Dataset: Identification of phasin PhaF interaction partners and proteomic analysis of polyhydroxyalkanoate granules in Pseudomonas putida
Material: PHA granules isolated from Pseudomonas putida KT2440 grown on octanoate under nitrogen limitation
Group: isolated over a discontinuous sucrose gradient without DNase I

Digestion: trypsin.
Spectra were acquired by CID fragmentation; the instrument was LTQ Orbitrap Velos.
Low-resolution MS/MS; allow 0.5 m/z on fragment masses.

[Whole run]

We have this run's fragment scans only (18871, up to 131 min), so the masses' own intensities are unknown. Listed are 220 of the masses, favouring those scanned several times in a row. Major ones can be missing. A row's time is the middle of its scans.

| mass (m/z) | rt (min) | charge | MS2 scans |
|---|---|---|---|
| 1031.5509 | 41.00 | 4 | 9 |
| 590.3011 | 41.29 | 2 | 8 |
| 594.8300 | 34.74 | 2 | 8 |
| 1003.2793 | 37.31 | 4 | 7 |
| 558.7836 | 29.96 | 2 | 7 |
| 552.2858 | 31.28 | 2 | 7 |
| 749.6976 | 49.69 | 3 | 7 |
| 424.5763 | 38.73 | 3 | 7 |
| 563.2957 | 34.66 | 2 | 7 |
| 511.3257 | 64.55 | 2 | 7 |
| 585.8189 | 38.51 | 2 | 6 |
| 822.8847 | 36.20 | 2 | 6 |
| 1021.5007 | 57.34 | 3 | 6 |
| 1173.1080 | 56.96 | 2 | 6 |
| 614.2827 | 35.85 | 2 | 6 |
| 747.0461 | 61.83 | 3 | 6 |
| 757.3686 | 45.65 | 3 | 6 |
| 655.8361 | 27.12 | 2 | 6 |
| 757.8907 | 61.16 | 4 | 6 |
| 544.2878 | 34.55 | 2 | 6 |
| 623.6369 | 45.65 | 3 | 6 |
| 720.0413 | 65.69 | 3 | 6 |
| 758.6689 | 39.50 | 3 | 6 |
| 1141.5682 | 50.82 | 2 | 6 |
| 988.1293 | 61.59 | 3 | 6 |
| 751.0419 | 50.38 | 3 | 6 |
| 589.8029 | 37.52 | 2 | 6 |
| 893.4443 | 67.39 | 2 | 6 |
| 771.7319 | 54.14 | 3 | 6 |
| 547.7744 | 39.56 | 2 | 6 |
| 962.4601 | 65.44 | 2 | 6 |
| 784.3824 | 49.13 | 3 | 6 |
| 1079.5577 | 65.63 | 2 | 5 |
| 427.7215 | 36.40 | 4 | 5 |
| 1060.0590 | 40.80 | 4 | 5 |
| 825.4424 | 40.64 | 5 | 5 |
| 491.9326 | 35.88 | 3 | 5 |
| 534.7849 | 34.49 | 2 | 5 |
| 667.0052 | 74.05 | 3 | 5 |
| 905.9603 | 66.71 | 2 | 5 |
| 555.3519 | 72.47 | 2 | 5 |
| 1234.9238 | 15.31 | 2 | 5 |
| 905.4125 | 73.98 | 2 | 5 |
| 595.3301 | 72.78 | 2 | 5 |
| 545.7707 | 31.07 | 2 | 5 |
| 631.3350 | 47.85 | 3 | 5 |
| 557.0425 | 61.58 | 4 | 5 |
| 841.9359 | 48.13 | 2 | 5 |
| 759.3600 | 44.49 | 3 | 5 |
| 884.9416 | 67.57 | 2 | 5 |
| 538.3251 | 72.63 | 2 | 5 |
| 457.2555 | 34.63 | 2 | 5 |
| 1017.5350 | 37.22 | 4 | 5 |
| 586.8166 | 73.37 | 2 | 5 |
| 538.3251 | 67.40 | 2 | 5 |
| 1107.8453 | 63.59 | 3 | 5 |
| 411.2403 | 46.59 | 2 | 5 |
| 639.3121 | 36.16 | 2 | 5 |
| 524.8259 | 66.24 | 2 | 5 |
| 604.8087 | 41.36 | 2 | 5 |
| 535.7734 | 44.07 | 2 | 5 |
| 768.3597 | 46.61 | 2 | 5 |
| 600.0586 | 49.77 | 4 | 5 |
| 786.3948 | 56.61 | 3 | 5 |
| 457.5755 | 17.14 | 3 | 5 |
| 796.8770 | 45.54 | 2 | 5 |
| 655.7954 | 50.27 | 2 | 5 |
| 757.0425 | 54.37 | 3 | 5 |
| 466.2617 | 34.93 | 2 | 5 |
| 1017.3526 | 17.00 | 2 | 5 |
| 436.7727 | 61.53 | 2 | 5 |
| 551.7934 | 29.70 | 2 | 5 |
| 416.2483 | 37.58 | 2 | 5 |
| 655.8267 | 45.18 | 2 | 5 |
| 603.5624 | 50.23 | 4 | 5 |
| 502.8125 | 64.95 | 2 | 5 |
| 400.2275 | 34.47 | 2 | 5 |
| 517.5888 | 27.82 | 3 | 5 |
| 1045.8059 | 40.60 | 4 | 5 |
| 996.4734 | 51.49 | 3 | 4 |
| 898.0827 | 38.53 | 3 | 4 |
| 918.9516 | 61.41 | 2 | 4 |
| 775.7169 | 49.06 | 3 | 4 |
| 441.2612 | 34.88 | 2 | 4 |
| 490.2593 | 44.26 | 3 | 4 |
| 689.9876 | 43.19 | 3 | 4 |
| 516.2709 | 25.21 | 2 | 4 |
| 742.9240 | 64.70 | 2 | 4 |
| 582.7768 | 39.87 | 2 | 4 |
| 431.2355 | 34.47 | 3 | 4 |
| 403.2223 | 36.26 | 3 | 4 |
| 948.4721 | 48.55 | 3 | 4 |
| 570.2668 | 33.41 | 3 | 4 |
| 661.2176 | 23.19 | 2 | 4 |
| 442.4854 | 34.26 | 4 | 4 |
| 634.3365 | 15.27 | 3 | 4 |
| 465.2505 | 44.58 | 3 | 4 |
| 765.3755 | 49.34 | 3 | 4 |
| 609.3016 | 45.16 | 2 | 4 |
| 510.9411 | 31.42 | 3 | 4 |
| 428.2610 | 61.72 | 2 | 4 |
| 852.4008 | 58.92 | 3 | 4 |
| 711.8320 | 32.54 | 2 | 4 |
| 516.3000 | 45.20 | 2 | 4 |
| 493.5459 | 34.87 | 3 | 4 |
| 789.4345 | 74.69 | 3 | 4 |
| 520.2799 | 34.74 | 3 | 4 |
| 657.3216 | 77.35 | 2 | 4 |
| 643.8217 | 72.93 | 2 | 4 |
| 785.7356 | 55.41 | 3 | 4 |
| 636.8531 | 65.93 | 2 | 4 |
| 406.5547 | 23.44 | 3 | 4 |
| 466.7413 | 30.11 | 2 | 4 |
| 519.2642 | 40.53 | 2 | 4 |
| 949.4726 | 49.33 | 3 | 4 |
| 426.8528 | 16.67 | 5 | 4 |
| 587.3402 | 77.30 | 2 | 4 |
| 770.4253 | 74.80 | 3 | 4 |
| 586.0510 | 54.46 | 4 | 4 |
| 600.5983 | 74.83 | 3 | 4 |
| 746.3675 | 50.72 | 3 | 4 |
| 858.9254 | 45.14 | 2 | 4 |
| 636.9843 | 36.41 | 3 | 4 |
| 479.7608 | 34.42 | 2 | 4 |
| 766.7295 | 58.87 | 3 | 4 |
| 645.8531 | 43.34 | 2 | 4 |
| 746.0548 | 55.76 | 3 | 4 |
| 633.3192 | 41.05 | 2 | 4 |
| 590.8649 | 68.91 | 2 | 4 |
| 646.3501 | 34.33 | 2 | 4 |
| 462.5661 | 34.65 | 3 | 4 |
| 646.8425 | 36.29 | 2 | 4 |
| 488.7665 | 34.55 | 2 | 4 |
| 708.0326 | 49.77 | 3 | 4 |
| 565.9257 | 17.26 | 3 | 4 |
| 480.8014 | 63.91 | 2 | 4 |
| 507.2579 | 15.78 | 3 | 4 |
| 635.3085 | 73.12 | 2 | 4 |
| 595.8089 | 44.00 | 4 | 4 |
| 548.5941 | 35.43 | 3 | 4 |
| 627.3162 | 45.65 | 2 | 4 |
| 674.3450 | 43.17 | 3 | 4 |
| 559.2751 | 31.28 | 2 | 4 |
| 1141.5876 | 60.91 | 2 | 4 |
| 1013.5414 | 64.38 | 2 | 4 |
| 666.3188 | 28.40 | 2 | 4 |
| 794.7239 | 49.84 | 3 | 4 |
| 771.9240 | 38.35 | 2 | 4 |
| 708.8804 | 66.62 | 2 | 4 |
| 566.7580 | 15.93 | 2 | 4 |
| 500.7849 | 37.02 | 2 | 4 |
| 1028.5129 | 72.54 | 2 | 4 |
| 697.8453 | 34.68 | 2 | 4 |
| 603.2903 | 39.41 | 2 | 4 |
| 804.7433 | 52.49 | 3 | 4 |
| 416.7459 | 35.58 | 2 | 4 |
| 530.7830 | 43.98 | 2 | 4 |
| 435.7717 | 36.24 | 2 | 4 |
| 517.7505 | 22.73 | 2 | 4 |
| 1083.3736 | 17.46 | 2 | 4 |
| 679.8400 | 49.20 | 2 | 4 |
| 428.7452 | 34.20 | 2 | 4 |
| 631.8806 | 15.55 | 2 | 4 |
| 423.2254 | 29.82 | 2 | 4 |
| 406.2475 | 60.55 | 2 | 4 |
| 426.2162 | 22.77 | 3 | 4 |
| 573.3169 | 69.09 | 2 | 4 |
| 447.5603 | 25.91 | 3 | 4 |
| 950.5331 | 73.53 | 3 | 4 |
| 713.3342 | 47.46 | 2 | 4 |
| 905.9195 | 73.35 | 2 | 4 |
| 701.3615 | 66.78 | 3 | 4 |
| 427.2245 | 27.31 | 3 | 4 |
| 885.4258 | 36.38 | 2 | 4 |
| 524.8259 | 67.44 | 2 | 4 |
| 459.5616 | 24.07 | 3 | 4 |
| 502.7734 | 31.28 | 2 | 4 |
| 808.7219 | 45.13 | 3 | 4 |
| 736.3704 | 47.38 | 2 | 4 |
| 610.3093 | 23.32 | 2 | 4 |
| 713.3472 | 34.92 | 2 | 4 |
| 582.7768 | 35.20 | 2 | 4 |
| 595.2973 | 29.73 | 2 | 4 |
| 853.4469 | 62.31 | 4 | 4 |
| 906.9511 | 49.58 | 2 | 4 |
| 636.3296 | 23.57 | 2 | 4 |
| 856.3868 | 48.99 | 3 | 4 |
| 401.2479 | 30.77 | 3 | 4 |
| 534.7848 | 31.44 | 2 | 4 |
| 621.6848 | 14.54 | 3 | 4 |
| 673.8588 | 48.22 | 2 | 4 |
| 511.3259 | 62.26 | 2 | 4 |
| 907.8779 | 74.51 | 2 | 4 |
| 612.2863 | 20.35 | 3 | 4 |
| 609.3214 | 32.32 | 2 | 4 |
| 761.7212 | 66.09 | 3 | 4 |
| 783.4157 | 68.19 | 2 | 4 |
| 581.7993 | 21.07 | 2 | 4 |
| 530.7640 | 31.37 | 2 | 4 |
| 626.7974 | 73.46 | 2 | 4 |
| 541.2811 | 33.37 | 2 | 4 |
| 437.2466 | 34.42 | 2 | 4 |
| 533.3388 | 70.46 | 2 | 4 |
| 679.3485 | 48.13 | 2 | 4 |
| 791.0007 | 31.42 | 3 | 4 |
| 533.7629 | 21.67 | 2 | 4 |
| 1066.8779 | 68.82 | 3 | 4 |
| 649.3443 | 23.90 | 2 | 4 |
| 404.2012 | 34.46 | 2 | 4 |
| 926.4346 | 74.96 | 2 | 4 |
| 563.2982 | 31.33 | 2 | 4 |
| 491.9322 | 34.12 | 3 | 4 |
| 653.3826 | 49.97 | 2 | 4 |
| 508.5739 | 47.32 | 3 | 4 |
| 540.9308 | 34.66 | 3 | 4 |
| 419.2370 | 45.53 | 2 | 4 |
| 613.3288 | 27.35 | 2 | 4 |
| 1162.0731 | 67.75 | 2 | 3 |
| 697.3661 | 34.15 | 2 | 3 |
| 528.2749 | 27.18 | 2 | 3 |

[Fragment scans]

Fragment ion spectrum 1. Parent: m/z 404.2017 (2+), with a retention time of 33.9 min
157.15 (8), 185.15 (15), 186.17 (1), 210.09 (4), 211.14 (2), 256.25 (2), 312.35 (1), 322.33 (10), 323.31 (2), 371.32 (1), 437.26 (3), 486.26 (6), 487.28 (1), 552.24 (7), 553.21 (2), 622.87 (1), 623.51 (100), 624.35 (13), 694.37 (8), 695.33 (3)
Match: LAADDFR, probability 99%
From: Keratin, type I cytoskeletal 10 (KRT10, P13645, Homo sapiens) (or a close relative), a common contaminant
Peak identities: a2 or y1-H2O at 157.15; b2 at 185.15; b3 at 256.25; y2 at 322.33; y3 at 437.26; b5 at 486.26; b5 isotope at 487.28; y4 at 552.24; y4 isotope at 553.21; y5 at 623.51; y5 isotope at 624.35; y6 at 694.37; y6 isotope at 695.33

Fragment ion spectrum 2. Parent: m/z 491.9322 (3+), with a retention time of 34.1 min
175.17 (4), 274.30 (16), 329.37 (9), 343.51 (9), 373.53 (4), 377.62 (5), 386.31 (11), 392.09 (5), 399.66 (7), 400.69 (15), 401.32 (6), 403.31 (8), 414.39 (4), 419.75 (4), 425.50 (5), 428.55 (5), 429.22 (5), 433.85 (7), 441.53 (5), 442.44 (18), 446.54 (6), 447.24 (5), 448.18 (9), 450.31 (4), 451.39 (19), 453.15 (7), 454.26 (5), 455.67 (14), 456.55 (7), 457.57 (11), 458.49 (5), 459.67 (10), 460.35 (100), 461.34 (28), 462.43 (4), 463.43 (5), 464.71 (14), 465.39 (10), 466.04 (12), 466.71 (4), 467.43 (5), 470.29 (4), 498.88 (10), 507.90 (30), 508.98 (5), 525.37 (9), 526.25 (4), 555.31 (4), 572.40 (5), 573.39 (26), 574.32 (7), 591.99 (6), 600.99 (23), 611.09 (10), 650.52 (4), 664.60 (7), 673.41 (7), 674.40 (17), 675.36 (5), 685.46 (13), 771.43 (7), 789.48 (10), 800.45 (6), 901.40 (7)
Match: KKDEALDTLGEVR, probability 99%
From: Poly granule-associated protein (PP_5008, Q88D20)
Peak identities: y1 at 175.17; y2 at 274.30; b6²⁺ at 343.51; y3-NH3 or y7-H2O²⁺ at 386.31; b7²⁺ at 400.69; y3 at 403.31; b8²⁺ at 451.39; y4 at 460.35; y4 isotope at 461.34; b9-H2O²⁺ at 498.88; b9²⁺ at 507.90; b5 at 572.40; y5 at 573.39; y5 isotope at 574.32; b11²⁺ at 600.99; b12²⁺ at 650.52; y12²⁺ at 673.41; y6 at 674.40; y6 isotope at 675.36; b6 at 685.46; y7-H2O at 771.43; y7 at 789.48; b7 at 800.45

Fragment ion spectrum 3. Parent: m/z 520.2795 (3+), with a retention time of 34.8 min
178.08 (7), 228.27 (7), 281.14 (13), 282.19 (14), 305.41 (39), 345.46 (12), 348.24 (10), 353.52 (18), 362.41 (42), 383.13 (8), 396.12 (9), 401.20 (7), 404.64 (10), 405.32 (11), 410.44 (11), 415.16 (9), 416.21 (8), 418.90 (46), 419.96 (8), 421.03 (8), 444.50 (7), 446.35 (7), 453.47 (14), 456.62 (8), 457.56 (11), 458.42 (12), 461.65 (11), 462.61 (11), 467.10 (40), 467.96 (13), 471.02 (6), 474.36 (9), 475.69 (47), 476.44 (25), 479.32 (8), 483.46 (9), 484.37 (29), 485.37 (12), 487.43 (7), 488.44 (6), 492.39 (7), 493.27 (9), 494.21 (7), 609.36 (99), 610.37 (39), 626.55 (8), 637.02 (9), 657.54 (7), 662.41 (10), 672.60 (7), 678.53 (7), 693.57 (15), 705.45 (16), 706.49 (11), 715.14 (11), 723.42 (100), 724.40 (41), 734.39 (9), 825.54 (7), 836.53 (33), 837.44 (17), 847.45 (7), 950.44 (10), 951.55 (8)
Match: SGHIQSIINPPGNPK, probability 50%; else SGHIQSILNPPGNPK, probability 50%
From: Poly(3-hydroxyalkanoate) polymerase 1 (phaA, Q88D25)
Peak identities for the first candidate: b3 at 282.19; y6²⁺ at 305.41; y7²⁺ or b7²⁺ at 362.41; y4 at 415.16; y8²⁺ or b8²⁺ at 418.90; b9²⁺ or y9²⁺ at 475.69; y6 at 609.36; b7-H2O at 705.45; y7 or b7 at 723.42; y8 or b8 at 836.53; b9 at 950.44; b9 isotope at 951.55

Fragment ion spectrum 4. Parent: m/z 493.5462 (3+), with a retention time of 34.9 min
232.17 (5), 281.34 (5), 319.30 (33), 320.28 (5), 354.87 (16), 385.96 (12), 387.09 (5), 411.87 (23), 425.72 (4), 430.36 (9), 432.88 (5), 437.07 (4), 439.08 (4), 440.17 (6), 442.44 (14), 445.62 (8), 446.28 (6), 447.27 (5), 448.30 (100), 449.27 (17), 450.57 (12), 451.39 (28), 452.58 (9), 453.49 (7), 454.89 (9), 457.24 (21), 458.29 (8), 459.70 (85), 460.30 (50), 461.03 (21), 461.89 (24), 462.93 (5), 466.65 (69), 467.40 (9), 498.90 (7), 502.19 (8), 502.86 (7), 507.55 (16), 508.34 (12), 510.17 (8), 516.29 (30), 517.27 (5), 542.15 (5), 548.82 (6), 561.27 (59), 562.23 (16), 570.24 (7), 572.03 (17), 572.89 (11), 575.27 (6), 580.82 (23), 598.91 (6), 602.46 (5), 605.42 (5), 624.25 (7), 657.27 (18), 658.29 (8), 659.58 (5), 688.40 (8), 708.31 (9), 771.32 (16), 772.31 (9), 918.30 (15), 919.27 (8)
Match: DHGEAFNM[+15.9949]LESGR, probability 99%
From: Glutamate / aspartate ABC transporter-periplasmic binding protein (gltI, Q88NY2)
Peak identities: y2 at 232.17; y3 at 319.30; y6²⁺ at 354.87; y7²⁺ at 411.87; b4 at 439.08; y4 at 448.30; y4 isotope at 449.27; b8²⁺ at 459.70; b5 at 510.17; b9²⁺ at 516.29; y5 at 561.27; y5 isotope at 562.23; b10²⁺ at 580.82; b11²⁺ at 624.25; b6 at 657.27; b6 isotope at 658.29; y6 at 708.31; b7 at 771.32; b7 isotope at 772.31; b8 at 918.30; b8 isotope at 919.27

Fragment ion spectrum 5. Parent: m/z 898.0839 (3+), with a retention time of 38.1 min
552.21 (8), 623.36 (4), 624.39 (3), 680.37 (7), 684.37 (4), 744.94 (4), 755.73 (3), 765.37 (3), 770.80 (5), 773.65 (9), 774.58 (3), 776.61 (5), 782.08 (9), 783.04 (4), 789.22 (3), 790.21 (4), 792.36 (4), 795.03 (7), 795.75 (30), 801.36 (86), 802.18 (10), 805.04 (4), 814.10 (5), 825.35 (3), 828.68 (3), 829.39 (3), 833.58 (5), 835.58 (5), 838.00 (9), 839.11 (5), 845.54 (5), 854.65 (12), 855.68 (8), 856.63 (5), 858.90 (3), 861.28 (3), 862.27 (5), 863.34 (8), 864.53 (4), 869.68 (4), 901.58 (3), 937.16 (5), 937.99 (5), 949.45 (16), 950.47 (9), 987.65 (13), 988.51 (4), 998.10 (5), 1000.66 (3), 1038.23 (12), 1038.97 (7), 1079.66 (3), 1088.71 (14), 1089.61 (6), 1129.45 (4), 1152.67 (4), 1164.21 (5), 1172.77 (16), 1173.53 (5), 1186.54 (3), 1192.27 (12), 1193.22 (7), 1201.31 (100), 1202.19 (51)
Match: QYPQTTTVVEGHTDSVGPD[+57.0215]AYNQK, probability 50%; else QYPQTTTVVEGH[+57.0215]TDSVGPDAYNQK, probability 5%; else something unlisted, probability 45%
From: Outer membrane porin F (oprF, Q88L46), if the peptide is right
Peak identities for the first candidate: y4 at 552.21; y5 at 623.36; y13²⁺ at 744.94; y14²⁺ at 773.65; y22³⁺ at 801.36; y15²⁺ at 838.00; b16-H2O²⁺ at 863.34; y8 at 949.45; y8 isotope at 950.47; y18²⁺ at 987.65; y19²⁺ at 1038.23; y20²⁺ at 1088.71; y22-H2O²⁺ at 1192.27; y22²⁺ at 1201.31

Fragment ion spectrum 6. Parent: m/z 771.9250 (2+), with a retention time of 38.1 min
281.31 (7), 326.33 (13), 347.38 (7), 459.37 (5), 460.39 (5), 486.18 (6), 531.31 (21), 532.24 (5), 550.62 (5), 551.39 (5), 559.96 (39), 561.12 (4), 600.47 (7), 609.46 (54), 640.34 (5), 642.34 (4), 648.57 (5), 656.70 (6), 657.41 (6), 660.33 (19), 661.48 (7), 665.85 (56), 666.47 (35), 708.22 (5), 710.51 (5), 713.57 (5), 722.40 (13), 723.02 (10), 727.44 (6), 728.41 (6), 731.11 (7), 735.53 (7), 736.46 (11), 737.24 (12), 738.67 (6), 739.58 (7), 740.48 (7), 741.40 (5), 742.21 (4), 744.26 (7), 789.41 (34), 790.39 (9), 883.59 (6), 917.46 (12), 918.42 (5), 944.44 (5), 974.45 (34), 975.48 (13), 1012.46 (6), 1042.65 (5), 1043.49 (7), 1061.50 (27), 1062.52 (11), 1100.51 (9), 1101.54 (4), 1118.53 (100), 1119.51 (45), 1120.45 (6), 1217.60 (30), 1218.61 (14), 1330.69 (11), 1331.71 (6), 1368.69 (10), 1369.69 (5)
Match: VLLVGSGKEEALGDR, probability 99%
From: Probable cytosol aminopeptidase (pepA, Q88P73)
Peak identities: b3 at 326.33; y8²⁺ at 459.37; y4 at 460.39; y5 at 531.31; y5 isotope at 532.24; b6-H2O at 551.39; y11²⁺ at 559.96; y12²⁺ at 609.46; y6-H2O at 642.34; y6 at 660.33; y6 isotope at 661.48; y13²⁺ at 665.85; y14²⁺ at 722.40; b8-H2O at 736.46; y7 at 789.41; y7 isotope at 790.39; b9 at 883.59; y8 at 917.46; y8 isotope at 918.42; y9 at 974.45; y9 isotope at 975.48; b10 at 1012.46; y10-H2O at 1043.49; y10 at 1061.50; y10 isotope at 1062.52; y11-H2O at 1100.51; y11 at 1118.53; y11 isotope at 1119.51; y12 at 1217.60; y12 isotope at 1218.61; y13 at 1330.69; y13 isotope at 1331.71; b14 at 1368.69; b14 isotope at 1369.69

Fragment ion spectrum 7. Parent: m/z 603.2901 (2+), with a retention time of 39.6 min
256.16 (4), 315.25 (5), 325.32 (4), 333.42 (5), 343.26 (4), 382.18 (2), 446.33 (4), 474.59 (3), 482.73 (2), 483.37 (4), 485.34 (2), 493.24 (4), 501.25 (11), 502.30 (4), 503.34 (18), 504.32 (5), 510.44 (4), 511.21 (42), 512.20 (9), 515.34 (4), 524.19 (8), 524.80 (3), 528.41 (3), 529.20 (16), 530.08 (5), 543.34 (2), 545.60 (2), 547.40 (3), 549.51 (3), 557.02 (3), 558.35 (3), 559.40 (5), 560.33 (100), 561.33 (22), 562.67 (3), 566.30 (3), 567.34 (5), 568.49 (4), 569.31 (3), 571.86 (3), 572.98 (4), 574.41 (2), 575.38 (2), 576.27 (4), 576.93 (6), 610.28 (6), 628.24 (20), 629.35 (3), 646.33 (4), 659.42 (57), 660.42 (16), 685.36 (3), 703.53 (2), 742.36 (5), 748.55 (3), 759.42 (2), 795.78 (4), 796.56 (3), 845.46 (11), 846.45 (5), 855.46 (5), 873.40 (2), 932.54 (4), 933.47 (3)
Match: EGSSWVGGIE[+57.0215]K, probability 65%; else EGSSWVGGIEK[+57.0215], probability 10%; else something unlisted, probability 25%
From: Polyhydroxyalkanoate granule-associated protein GA2 (PP_5007, Q88D21), if the peptide is right
Peak identities for the first candidate: b3-H2O at 256.16; y2-H2O at 315.25; b4-H2O at 343.26; y3 at 446.33; y4-H2O at 485.34; y9-H2O²⁺ at 501.25; y4 at 503.34; y4 isotope at 504.32; b5-H2O at 529.20; b5-H2O isotope at 530.08; y5-NH3 at 543.34; b5 at 547.40; y5 at 560.33; y5 isotope at 561.33; b6-H2O at 628.24; b6-H2O isotope at 629.35; b6 at 646.33; y6 at 659.42; y6 isotope at 660.42; b7-H2O at 685.36; b8-H2O at 742.36; y7 at 845.46; y7 isotope at 846.45; b9-H2O at 855.46; b9 at 873.40; y8 at 932.54; y8 isotope at 933.47

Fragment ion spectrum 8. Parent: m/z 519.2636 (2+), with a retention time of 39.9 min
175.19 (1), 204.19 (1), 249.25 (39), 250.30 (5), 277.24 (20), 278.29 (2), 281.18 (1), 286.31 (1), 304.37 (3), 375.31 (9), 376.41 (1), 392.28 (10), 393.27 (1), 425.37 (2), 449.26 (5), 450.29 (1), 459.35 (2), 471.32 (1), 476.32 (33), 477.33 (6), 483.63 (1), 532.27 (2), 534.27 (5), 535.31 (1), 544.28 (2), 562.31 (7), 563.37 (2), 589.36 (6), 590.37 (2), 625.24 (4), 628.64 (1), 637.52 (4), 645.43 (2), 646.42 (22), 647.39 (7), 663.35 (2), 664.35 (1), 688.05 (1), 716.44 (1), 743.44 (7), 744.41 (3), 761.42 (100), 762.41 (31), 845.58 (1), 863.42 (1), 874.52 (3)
Match: YLDGLTAER, probability 99%
From: Keratin, type II cytoskeletal 2 epidermal (KRT2, P35908, Homo sapiens) (or a close relative), a common contaminant
Peak identities: y1 at 175.19; a2 at 249.25; b2 at 277.24; y2 at 304.37; y3 at 375.31; y3 isotope at 376.41; b3 at 392.28; b3 isotope at 393.27; b4 at 449.26; b4 isotope at 450.29; y4 at 476.32; y4 isotope at 477.33; a5 at 534.27; b5-H2O at 544.28; b5 at 562.31; b5 isotope at 563.37; y5 at 589.36; y5 isotope at 590.37; y6 at 646.42; y6 isotope at 647.39; b6 at 663.35; y7-H2O at 743.44; y7 at 761.42; y7 isotope at 762.41; y8 at 874.52

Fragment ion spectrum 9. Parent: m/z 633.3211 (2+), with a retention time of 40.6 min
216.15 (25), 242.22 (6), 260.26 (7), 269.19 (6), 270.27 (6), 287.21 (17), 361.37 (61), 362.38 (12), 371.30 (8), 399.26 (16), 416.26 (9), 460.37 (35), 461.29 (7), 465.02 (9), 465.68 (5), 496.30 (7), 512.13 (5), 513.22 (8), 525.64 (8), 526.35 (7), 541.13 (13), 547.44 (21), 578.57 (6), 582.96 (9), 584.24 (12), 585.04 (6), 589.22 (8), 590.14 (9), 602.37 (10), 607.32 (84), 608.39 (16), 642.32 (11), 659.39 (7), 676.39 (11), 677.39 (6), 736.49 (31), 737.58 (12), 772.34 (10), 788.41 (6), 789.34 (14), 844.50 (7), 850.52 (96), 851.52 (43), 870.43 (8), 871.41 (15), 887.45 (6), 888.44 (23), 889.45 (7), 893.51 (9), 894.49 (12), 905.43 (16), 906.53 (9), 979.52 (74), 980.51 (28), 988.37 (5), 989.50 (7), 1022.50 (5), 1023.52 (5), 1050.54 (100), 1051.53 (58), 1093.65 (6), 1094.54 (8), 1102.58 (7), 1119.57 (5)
Match: TNAENEFVTIK, probability 99%
From: Keratin, type II cytoskeletal 1 (KRT1, P04264, Homo sapiens) (or a close relative), a common contaminant
Peak identities: b2 at 216.15; y2-H2O at 242.22; y2 at 260.26; b3-H2O at 269.19; b3 at 287.21; y3 at 361.37; y3 isotope at 362.38; b4-NH3 at 399.26; b4 at 416.26; y4 at 460.37; y4 isotope at 461.29; b5-NH3 at 513.22; y10²⁺ at 582.96; y5 at 607.32; y5 isotope at 608.39; b6-NH3 at 642.32; b6 at 659.39; y6 at 736.49; y6 isotope at 737.58; b7-H2O at 788.41; b7-NH3 at 789.34; y7 at 850.52; y7 isotope at 851.52; b8-H2O at 887.45; b8-NH3 at 888.44; b8-NH3 isotope at 889.45; b8 at 905.43; b8 isotope at 906.53; y8 at 979.52; y8 isotope at 980.51; b9-NH3 at 989.50; y9 at 1050.54; y9 isotope at 1051.53; b10-NH3 at 1102.58; b10 at 1119.57

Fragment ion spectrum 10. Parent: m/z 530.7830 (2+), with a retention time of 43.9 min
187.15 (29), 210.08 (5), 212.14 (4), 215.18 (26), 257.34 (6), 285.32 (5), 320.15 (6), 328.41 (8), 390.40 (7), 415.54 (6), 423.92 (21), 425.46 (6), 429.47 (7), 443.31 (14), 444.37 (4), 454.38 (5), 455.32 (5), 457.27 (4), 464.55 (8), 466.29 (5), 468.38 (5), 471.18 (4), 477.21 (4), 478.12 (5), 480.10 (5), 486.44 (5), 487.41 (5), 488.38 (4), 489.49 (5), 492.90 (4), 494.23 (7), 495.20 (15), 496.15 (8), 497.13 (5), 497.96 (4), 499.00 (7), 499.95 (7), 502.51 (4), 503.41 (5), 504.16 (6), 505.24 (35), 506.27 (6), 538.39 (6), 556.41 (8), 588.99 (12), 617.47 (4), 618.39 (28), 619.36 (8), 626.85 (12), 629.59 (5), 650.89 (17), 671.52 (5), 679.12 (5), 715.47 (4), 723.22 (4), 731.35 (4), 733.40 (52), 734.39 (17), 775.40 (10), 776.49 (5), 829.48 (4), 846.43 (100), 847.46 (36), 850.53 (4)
Match: TLLDIDNTR, probability 99%
From: Keratin, type I cytoskeletal 9 (KRT9, P35527, Homo sapiens) (or a close relative), a common contaminant
Peak identities: a2 at 187.15; b2 at 215.18; b3 at 328.41; y3 at 390.40; y7²⁺ at 423.92; b4 at 443.31; b4 isotope at 444.37; y4 at 505.24; y4 isotope at 506.27; b5-H2O at 538.39; b5 at 556.41; y5 at 618.39; y5 isotope at 619.36; b6 at 671.52; y6-H2O at 715.47; y6 at 733.40; y6 isotope at 734.39; y7-NH3 at 829.48; y7 at 846.43; y7 isotope at 847.46

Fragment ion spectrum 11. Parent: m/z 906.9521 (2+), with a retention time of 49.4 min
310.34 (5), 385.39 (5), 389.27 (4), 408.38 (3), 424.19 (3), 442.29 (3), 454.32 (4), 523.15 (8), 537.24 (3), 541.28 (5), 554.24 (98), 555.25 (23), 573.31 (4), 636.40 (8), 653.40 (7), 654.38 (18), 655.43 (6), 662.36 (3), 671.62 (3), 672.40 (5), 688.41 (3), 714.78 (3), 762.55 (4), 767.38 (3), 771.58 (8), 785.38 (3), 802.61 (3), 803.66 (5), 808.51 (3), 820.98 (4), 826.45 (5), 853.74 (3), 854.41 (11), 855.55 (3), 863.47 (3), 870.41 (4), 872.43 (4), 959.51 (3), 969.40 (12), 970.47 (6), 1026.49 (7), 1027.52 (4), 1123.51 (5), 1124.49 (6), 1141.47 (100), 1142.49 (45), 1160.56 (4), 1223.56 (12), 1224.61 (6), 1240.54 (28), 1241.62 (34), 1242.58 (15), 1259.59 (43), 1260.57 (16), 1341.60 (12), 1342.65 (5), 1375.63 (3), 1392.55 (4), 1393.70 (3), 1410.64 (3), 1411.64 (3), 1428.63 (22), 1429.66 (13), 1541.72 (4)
Match: TAVISTVN[+0.9840]GDSNVPFYK, probability 90%
From: Urea ABC transporter, periplasmic protein (urtA, Q88DI4)
Peak identities: b5-H2O at 454.32; y4-NH3 at 537.24; y4 at 554.24; b6 at 573.31; y5-NH3 at 636.40; y5 at 653.40; b7-H2O at 654.38; b7-H2O isotope at 655.43; b7 at 672.40; y13²⁺ at 714.78; y6 at 767.38; y14²⁺ at 771.58; y15²⁺ at 820.98; b9-H2O at 826.45; y7 at 854.41; y7 isotope at 855.55; b10 at 959.51; y8 at 969.40; y8 isotope at 970.47; y9 at 1026.49; y9 isotope at 1027.52; y10-H2O at 1123.51; y10-NH3 at 1124.49; y10 at 1141.47; y10 isotope at 1142.49; b12 at 1160.56; y11-NH3 at 1223.56; y11-NH3 isotope at 1224.61; y11 at 1240.54; b13-H2O at 1241.62; b13 at 1259.59; b13 isotope at 1260.57; y12 at 1341.60; y12 isotope at 1342.65; y13-H2O at 1410.64; y13 at 1428.63; y13 isotope at 1429.66; y14 at 1541.72

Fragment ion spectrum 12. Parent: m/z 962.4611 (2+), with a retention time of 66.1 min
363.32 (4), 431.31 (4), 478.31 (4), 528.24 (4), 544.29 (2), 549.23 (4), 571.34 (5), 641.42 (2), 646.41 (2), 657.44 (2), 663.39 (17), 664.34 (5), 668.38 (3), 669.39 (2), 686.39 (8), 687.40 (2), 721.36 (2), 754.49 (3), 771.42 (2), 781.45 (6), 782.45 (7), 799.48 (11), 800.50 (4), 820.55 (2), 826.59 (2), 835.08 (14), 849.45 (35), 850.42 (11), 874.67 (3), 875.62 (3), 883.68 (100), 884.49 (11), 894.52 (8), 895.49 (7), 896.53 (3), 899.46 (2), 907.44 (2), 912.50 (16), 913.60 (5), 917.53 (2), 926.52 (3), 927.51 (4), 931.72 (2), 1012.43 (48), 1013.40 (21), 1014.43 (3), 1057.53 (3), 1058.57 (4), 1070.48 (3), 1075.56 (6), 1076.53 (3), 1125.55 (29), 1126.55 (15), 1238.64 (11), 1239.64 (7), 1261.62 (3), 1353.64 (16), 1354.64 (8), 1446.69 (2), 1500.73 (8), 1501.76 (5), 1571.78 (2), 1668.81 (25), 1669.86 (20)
Match: [+57.0215]-TPPAFDILYWNADSTR, probability 75%; else something unlisted, probability 25%
From: Poly(3-hydroxyalkanoate) polymerase 2 (phaC-II, Q88D23), if the peptide is right
Peak identities: y3 at 363.32; y4 at 478.31; y5 at 549.23; b5 at 571.34; y6 at 663.39; y6 isotope at 664.34; b6 at 686.39; b6 isotope at 687.40; a7 at 771.42; b7-H2O at 781.45; b7 at 799.48; b7 isotope at 800.50; y14²⁺ at 835.08; y7 at 849.45; y7 isotope at 850.42; y15²⁺ at 883.68; b8-H2O at 894.52; b8 at 912.50; b8 isotope at 913.60; y8 at 1012.43; y8 isotope at 1013.40; b9-H2O at 1057.53; b9-NH3 at 1058.57; b9 at 1075.56; b9 isotope at 1076.53; y9 at 1125.55; y9 isotope at 1126.55; y10 at 1238.64; y10 isotope at 1239.64; b10 at 1261.62; y11 at 1353.64; y11 isotope at 1354.64; b12 at 1446.69; y12 at 1500.73; y12 isotope at 1501.76; y13 at 1571.78; y14 at 1668.81; y14 isotope at 1669.86

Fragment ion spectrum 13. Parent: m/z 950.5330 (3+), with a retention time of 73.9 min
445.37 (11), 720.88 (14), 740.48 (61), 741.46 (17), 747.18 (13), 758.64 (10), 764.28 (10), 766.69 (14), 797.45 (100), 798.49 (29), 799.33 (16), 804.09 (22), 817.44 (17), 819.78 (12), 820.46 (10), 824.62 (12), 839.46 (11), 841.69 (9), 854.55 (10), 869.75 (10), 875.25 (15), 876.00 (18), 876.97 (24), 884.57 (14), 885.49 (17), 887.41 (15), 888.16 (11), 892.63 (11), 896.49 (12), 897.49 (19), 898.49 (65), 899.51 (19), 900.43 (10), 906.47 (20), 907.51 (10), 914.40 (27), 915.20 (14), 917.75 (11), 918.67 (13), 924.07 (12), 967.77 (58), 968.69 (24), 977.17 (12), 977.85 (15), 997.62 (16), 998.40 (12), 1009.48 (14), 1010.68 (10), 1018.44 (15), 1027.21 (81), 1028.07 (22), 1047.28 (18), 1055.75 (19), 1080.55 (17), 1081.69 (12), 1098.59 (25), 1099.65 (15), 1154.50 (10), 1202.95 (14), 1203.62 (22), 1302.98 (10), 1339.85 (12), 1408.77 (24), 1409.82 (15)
Match: IILAAGNISGVASVEDQITVTGPVVQAAR, probability 90%
From: Potassium binding protein Kbp (ygaU, Q88R76)
Peak identities: y4 at 445.37; y7 at 740.48; y7 isotope at 741.46; y8 at 797.45; y8 isotope at 798.49; y17²⁺ at 885.49; y9 at 898.49; y9 isotope at 899.51; b20-H2O²⁺ at 967.77; y10 at 997.62; b21²⁺ at 1027.21; b22²⁺ at 1055.75; b12 or y11-H2O at 1080.55; y11 at 1098.59; y11 isotope at 1099.65; b25²⁺ at 1203.62; b27²⁺ at 1302.98; y13 at 1339.85

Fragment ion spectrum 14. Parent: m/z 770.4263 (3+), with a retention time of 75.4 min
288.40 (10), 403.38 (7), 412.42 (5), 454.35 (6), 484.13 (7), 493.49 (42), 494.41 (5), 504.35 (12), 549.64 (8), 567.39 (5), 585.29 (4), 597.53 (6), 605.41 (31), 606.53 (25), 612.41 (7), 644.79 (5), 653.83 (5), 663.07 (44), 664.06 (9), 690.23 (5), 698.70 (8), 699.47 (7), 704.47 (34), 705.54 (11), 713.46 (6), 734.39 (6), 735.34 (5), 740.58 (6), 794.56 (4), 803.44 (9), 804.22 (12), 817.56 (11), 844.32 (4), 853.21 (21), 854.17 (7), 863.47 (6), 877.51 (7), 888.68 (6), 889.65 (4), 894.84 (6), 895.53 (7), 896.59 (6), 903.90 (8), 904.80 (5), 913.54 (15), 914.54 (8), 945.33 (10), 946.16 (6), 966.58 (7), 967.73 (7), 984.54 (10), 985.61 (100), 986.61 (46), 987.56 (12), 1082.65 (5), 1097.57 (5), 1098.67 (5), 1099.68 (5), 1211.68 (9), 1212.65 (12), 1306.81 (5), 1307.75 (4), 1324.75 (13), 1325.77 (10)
Match: EIDGGLQTVALNLPAIVTTDLR, probability 99%
From: Electron transfer flavoprotein subunit beta (etfB, Q88F96)
Peak identities: y2 at 288.40; y3 at 403.38; b5-H2O at 454.35; y9²⁺ at 493.49; y4 at 504.35; b11²⁺ at 549.64; b6-H2O at 567.39; b6 at 585.29; y5 at 605.41; b13²⁺ at 663.07; y6 at 704.47; y6 isotope at 705.54; b7 at 713.46; b16-H2O²⁺ at 794.56; b16²⁺ at 803.44; y7 at 817.56; b17²⁺ at 853.21; y8 at 888.68; y8 isotope at 889.65; b9-H2O at 895.53; b18²⁺ at 903.90; b9 at 913.54; b9 isotope at 914.54; b19-H2O²⁺ at 945.33; b10-H2O at 966.58; b10 at 984.54; y9 at 985.61; y9 isotope at 986.61; b11 at 1097.57; y10 at 1098.67; b12 at 1211.68; y11 at 1212.65; b13-H2O at 1306.81; b13 at 1324.75

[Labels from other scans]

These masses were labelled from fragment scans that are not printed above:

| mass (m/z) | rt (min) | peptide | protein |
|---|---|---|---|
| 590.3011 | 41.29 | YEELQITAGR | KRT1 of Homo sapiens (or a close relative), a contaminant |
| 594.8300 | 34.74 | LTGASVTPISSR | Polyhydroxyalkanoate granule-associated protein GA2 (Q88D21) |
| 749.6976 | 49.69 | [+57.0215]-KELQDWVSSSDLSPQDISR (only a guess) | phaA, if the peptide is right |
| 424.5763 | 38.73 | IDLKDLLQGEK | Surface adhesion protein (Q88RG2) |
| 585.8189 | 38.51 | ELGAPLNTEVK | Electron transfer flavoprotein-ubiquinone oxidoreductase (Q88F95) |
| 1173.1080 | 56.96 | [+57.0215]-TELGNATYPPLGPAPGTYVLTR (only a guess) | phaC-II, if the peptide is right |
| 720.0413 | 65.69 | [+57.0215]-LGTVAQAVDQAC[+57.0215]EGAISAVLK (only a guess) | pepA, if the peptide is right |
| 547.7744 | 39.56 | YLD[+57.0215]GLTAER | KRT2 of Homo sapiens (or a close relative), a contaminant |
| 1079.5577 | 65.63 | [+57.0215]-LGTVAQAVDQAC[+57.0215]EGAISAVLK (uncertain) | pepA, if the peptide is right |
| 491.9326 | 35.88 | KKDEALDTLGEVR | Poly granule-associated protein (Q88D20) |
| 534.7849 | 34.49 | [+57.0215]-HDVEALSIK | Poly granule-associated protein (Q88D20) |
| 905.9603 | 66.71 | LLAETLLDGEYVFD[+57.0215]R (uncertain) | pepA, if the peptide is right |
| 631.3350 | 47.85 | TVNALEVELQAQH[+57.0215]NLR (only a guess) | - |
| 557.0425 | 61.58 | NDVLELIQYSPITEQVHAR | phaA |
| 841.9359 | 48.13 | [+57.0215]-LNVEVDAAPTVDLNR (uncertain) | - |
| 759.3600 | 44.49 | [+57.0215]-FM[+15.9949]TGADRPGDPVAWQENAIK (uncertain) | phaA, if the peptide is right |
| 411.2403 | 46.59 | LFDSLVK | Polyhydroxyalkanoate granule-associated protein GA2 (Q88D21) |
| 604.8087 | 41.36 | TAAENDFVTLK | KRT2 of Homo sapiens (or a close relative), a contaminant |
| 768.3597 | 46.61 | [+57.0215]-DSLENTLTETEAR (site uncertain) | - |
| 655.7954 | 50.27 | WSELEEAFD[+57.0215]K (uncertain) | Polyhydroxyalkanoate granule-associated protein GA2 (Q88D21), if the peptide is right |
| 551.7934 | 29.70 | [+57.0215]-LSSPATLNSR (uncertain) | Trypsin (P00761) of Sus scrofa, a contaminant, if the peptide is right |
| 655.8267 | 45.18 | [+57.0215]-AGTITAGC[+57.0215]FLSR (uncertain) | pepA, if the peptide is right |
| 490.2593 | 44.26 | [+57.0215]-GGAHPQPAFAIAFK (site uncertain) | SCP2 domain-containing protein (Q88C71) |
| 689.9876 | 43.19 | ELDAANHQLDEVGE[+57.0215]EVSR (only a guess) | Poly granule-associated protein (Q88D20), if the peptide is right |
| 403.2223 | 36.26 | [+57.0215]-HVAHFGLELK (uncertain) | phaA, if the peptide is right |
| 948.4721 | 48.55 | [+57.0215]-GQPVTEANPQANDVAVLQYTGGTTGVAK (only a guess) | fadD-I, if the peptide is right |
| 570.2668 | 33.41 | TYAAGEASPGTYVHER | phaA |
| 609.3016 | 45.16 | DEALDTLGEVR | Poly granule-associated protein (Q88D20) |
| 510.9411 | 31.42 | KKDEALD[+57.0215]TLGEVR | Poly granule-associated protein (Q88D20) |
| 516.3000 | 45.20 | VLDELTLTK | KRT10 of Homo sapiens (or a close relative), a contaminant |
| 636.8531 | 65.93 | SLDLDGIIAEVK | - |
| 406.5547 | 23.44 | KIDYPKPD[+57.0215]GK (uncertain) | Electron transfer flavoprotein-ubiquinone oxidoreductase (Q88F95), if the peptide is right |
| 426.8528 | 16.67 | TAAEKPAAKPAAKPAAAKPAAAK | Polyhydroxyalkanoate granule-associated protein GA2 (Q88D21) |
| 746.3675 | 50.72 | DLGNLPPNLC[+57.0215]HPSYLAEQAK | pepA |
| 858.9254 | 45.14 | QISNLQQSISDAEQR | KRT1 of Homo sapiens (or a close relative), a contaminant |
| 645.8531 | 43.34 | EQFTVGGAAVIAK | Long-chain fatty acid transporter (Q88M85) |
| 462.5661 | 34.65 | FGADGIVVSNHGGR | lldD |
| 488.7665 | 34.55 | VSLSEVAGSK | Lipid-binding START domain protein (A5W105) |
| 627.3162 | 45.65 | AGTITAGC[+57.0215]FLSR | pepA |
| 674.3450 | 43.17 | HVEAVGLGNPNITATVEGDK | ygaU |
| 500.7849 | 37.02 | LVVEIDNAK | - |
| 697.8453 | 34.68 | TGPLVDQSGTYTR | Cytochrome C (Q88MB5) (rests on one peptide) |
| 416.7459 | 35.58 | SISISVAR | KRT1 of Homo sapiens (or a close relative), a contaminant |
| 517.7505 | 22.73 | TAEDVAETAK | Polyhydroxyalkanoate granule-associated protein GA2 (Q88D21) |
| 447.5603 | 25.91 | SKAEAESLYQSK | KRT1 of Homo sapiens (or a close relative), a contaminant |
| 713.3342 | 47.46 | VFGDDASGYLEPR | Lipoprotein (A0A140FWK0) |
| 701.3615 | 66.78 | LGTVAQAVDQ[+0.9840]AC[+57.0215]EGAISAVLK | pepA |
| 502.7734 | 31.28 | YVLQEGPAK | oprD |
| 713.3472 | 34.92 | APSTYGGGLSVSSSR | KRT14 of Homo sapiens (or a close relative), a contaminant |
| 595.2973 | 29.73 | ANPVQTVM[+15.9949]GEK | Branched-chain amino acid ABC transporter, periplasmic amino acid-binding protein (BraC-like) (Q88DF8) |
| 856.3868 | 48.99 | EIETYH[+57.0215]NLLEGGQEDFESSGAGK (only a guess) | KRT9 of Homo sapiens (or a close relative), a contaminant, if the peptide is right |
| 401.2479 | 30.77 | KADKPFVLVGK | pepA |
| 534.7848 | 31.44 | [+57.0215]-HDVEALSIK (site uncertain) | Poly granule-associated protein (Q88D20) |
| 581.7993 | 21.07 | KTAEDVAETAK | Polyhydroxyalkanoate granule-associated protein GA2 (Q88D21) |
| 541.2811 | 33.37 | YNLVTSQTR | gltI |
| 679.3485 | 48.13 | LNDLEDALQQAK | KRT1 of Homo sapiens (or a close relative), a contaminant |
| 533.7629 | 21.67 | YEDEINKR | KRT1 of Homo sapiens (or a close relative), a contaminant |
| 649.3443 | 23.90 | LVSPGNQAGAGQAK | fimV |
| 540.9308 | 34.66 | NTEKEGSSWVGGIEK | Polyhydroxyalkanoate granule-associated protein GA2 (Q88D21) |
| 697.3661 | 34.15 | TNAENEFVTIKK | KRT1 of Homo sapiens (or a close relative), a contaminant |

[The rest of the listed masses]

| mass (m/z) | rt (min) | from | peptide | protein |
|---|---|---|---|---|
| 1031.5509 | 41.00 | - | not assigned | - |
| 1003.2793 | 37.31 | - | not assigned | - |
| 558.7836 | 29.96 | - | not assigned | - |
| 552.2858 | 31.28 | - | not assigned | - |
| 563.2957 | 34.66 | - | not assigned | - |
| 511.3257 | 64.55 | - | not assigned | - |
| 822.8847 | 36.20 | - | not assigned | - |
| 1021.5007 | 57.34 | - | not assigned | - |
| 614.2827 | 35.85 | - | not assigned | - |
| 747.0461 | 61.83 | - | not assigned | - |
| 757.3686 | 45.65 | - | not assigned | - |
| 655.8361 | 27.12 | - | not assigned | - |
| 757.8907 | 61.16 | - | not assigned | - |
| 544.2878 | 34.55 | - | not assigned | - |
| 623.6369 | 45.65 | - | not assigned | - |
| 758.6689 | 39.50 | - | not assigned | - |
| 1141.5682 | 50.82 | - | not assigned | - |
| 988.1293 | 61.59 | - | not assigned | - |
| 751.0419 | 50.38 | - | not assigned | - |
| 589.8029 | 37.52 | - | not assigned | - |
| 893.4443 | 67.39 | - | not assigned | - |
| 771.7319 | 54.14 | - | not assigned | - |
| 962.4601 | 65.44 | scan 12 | [+57.0215]-TPPAFDILYWNADSTR (uncertain) | phaC-II, if the peptide is right |
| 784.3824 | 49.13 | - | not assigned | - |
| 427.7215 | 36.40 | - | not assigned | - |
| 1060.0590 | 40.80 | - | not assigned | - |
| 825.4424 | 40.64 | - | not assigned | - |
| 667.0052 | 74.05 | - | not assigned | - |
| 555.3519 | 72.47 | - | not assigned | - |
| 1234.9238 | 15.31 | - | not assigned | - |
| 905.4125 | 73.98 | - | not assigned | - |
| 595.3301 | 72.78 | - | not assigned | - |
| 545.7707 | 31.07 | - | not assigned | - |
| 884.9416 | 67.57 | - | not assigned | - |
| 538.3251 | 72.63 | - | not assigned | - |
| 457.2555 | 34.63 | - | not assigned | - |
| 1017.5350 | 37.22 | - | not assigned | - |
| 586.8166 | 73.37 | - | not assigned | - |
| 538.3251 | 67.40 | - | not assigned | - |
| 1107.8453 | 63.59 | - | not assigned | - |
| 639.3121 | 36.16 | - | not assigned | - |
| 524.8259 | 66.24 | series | likely an ethoxylated polymer, one of a series 44.026 Da apart in neutral mass | - |
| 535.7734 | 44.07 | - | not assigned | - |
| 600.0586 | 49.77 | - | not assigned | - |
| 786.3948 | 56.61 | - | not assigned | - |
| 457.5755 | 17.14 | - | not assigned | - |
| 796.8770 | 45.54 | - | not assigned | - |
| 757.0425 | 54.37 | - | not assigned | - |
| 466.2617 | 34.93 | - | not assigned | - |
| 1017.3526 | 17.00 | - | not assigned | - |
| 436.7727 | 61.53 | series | likely an ethoxylated polymer, one of a series 44.026 Da apart in neutral mass | - |
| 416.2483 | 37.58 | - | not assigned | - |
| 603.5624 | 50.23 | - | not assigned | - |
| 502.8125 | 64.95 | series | likely an ethoxylated polymer, one of a series 44.026 Da apart in neutral mass | - |
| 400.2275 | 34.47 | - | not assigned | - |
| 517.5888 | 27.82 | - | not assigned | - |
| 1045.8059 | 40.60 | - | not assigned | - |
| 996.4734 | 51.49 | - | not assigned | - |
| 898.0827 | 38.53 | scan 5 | QYPQTTTVVEGHTDSVGPD[+57.0215]AYNQK (uncertain) | oprF, if the peptide is right |
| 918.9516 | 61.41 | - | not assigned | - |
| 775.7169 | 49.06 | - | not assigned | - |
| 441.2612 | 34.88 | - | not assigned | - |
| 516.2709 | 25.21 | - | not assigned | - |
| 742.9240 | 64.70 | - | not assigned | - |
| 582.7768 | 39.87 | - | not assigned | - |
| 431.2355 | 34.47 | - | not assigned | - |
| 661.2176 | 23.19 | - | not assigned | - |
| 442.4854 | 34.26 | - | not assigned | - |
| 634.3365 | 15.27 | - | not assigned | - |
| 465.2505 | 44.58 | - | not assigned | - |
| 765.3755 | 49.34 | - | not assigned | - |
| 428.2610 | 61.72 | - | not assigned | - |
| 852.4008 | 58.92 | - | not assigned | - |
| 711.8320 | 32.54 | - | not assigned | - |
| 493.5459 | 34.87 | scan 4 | DHGEAFNM[+15.9949]LESGR | gltI |
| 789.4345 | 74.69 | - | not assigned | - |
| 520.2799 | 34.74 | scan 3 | SGHIQSIINPPGNPK (I or L uncertain) | phaA |
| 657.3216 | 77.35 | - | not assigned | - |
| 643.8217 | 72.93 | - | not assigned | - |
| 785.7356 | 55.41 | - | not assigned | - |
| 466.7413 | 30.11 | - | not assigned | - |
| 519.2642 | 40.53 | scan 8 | YLDGLTAER | KRT2 of Homo sapiens (or a close relative), a contaminant |
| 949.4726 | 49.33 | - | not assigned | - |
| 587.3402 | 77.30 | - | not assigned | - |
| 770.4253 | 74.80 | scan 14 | EIDGGLQTVALNLPAIVTTDLR | etfB |
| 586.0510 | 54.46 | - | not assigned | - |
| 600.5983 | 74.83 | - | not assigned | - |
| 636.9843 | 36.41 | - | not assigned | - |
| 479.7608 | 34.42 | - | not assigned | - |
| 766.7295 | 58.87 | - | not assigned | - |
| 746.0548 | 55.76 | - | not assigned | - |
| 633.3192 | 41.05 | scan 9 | TNAENEFVTIK | KRT1 of Homo sapiens (or a close relative), a contaminant |
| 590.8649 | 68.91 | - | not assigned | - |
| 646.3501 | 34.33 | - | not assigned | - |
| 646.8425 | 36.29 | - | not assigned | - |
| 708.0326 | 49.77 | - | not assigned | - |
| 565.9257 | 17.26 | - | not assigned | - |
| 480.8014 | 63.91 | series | likely an ethoxylated polymer, one of a series 44.026 Da apart in neutral mass | - |
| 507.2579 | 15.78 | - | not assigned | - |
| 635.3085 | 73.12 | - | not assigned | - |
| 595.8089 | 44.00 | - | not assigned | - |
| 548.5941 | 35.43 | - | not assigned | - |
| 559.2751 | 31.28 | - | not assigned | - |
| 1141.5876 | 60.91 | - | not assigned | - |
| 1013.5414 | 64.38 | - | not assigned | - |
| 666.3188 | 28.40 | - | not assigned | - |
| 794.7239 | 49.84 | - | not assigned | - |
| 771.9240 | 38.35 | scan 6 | VLLVGSGKEEALGDR | pepA |
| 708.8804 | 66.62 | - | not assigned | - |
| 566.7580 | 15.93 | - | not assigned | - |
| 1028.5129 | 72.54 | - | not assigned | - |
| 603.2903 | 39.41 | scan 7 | EGSSWVGGIE[+57.0215]K (uncertain) | Polyhydroxyalkanoate granule-associated protein GA2 (Q88D21), if the peptide is right |
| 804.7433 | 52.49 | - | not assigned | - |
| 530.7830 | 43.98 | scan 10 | TLLDIDNTR | KRT9 of Homo sapiens (or a close relative), a contaminant |
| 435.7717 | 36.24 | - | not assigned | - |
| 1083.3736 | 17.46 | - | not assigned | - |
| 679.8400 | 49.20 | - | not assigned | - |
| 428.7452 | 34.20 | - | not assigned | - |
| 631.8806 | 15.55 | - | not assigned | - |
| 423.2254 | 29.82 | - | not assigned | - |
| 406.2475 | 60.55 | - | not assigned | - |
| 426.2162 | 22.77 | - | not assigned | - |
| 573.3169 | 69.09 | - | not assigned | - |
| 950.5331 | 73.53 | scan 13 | IILAAGNISGVASVEDQITVTGPVVQAAR | ygaU |
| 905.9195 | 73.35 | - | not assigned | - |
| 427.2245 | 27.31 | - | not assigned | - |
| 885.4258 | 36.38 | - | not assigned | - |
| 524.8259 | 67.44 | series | likely an ethoxylated polymer, one of a series 44.026 Da apart in neutral mass | - |
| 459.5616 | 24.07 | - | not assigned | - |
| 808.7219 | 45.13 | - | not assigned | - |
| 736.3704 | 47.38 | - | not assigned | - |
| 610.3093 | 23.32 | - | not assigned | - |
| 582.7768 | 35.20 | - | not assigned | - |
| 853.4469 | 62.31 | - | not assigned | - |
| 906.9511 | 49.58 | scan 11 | TAVISTVN[+0.9840]GDSNVPFYK | urtA |
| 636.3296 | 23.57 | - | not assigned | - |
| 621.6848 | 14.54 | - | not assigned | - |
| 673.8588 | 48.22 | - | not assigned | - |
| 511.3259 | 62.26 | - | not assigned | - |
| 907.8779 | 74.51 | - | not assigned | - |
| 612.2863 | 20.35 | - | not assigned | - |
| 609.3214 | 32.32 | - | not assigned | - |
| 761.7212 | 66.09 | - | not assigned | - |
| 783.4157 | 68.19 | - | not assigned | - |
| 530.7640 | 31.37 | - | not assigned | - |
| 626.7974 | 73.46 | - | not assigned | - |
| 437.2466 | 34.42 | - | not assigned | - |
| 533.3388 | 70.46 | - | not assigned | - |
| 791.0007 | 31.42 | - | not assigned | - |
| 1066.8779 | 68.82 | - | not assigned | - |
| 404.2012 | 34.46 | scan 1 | LAADDFR | KRT10 of Homo sapiens (or a close relative), a contaminant |
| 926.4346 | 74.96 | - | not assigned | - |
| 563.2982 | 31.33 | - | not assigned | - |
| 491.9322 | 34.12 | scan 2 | KKDEALDTLGEVR | Poly granule-associated protein (Q88D20) |
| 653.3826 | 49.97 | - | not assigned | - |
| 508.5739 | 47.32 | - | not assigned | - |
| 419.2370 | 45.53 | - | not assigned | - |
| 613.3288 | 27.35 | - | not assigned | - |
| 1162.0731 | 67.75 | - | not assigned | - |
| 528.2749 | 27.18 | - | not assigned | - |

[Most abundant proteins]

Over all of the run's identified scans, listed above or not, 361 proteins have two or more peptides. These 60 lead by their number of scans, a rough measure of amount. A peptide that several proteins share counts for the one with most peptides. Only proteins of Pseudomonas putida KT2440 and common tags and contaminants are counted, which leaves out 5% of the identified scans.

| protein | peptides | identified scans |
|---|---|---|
| Keratin, type II cytoskeletal 1 (KRT1, P04264, Homo sapiens), a common contaminant | 50 | 188 |
| Probable cytosol aminopeptidase (pepA, Q88P73) | 35 | 133 |
| Poly(3-hydroxyalkanoate) polymerase 1 (phaA, Q88D25) | 38 | 124 |
| Poly granule-associated protein (PP_5008, Q88D20) | 17 | 112 |
| Keratin, type II cytoskeletal 2 epidermal (KRT2, P35908, Homo sapiens), a common contaminant | 40 | 111 |
| Keratin, type I cytoskeletal 10 (KRT10, P13645, Homo sapiens), a common contaminant | 42 | 109 |
| Keratin, type I cytoskeletal 9 (KRT9, P35527, Homo sapiens), a common contaminant | 36 | 100 |
| Polyhydroxyalkanoate granule-associated protein GA2 (PP_5007, Q88D21) | 23 | 92 |
| Trypsin (P00761, Sus scrofa), a common contaminant | 13 | 82 |
| Poly(3-hydroxyalkanoate) polymerase 2 (phaC-II, Q88D23) | 21 | 60 |
| Outer membrane porin F (oprF, Q88L46) | 18 | 48 |
| Keratin, type I cytoskeletal 16 (KRT16, P08779, Homo sapiens), a common contaminant | 27 | 41 |
| Long-chain-fatty-acid--CoA ligase (fadD-I, Q88EB7) | 21 | 40 |
| Electron transfer flavoprotein-ubiquinone oxidoreductase (PP_4203, Q88F95) | 19 | 39 |
| Keratin, type II cytoskeletal 5 (KRT5, P13647, Homo sapiens), a common contaminant | 18 | 31 |
| Elongation factor Tu-B (tufB, Q88QN7) | 15 | 30 |
| Potassium binding protein Kbp (ygaU, Q88R76) | 6 | 28 |
| 3-oxoacyl-(Acyl-carrier-protein) reductase (PP_0581, Q88QB3) | 19 | 27 |
| Keratin, type II cytoskeletal 6A (KRT6A, P02538, Homo sapiens), a common contaminant | 16 | 25 |
| Keratin, type I cytoskeletal 14 (KRT14, P02533, Homo sapiens), a common contaminant | 11 | 24 |
| serine-type D-Ala-D-Ala carboxypeptidase (dacA, Q88DM2) | 10 | 24 |
| Branched-chain amino acids ABC transporter-periplasmic leucine binding subunit (livK, Q88NR4) | 14 | 23 |
| Aldehyde dehydrogenase (calB, Q88CR0) | 12 | 23 |
| Electron transfer flavoprotein subunit beta (etfB, Q88F96) | 10 | 23 |
| Carbamoyltransferase (PP_4944, Q88D83) | 15 | 22 |
| Hornerin (HRNR, Q86YZ3, Homo sapiens), a common contaminant | 10 | 22 |
| Peptidyl-prolyl cis-trans isomerase (fklB-II, Q88M60) | 10 | 21 |
| UDP-N-acetylglucosamine--N-acetylmuramyl-(pentapeptide) pyrophosphoryl-undecaprenol N-acetylglucosamine transferase (murG, Q88N76) | 13 | 19 |
| NADH dehydrogenase (ndh, Q88Q70) | 13 | 19 |
| Branched-chain amino acid ABC transporter, periplasmic amino acid-binding protein (BraC-like) (PP_4867, Q88DF8) | 12 | 19 |
| Dihydroorotate dehydrogenase (quinone) (pyrD, Q88L40) | 12 | 18 |
| Urea ABC transporter, periplasmic protein (urtA, Q88DI4) | 11 | 18 |
| Glutamate / aspartate ABC transporter-periplasmic binding protein (gltI, Q88NY2) | 8 | 18 |
| Imelysin-like domain-containing protein (PP_0913, Q88PD7) | 13 | 17 |
| Outer membrane protein H1 (oprH, Q88NM2) | 10 | 17 |
| Basic-amino-acid specific porin OprD (oprD, Q88NK1) | 12 | 16 |
| Amino-acid ABC transporter-binding protein YhdW (yhdW, Q88NB5) | 12 | 16 |
| Transferase (PP_3134, Q88I67) | 8 | 16 |
| Choline / betaine / carnitine ABC transporter-substrate binding protein (cbcX, Q88R38) | 12 | 15 |
| Probable efflux pump periplasmic linker TtgA (ttgA, Q88N30) | 9 | 15 |
| Glycosyl transferase, WecB/TagA/CpsF family (PP_3141, Q88I60) | 7 | 14 |
| Small ribosomal subunit protein uS7 (rpsG, Q88QN9) | 8 | 13 |
| Probable malate:quinone oxidoreductase 1 (mqo1, Q88PU7) | 7 | 13 |
| OmpA family protein (PP_1121, Q88NT3) | 6 | 13 |
| Sarcosine oxidase subunit alpha (soxA, Q88R09) | 9 | 12 |
| Glycosyl transferase (PP_3135, Q88I66) | 8 | 12 |
| ATP synthase subunit beta (atpD, Q88BX4) | 11 | 11 |
| Phosphoenolpyruvate carboxykinase (ATP) (pckA, A5VX32) | 10 | 11 |
| Agglutination protein (tolC, Q88EE6) | 10 | 11 |
| Large ribosomal subunit protein uL5 (rplE, Q88QM3) | 9 | 11 |
| Spermidine/putrescine ABC transporter-periplasmic subunit (spuD, Q88CJ9) | 8 | 11 |
| Thioredoxin peroxidase (tsaA, Q88NW9) | 7 | 11 |
| DUF2059 domain-containing protein (PP_1756, Q88M19) | 7 | 11 |
| Small ribosomal subunit protein uS2 (rpsB, Q88MI0) | 6 | 11 |
| L-lactate dehydrogenase (lldD, Q88DT3) | 6 | 11 |
| Surface adhesion protein (PP_0168, Q88RG2) | 6 | 11 |
| Motility protein fimV (fimV, Q88LE1) | 6 | 11 |
| ATP synthase subunit alpha (atpA, Q88BX2) | 10 | 10 |
| Arginine deiminase (arcA, Q88P52) | 9 | 10 |
| ABC transporter, periplasmic binding protein (PP_1726, Q88M48) | 9 | 10 |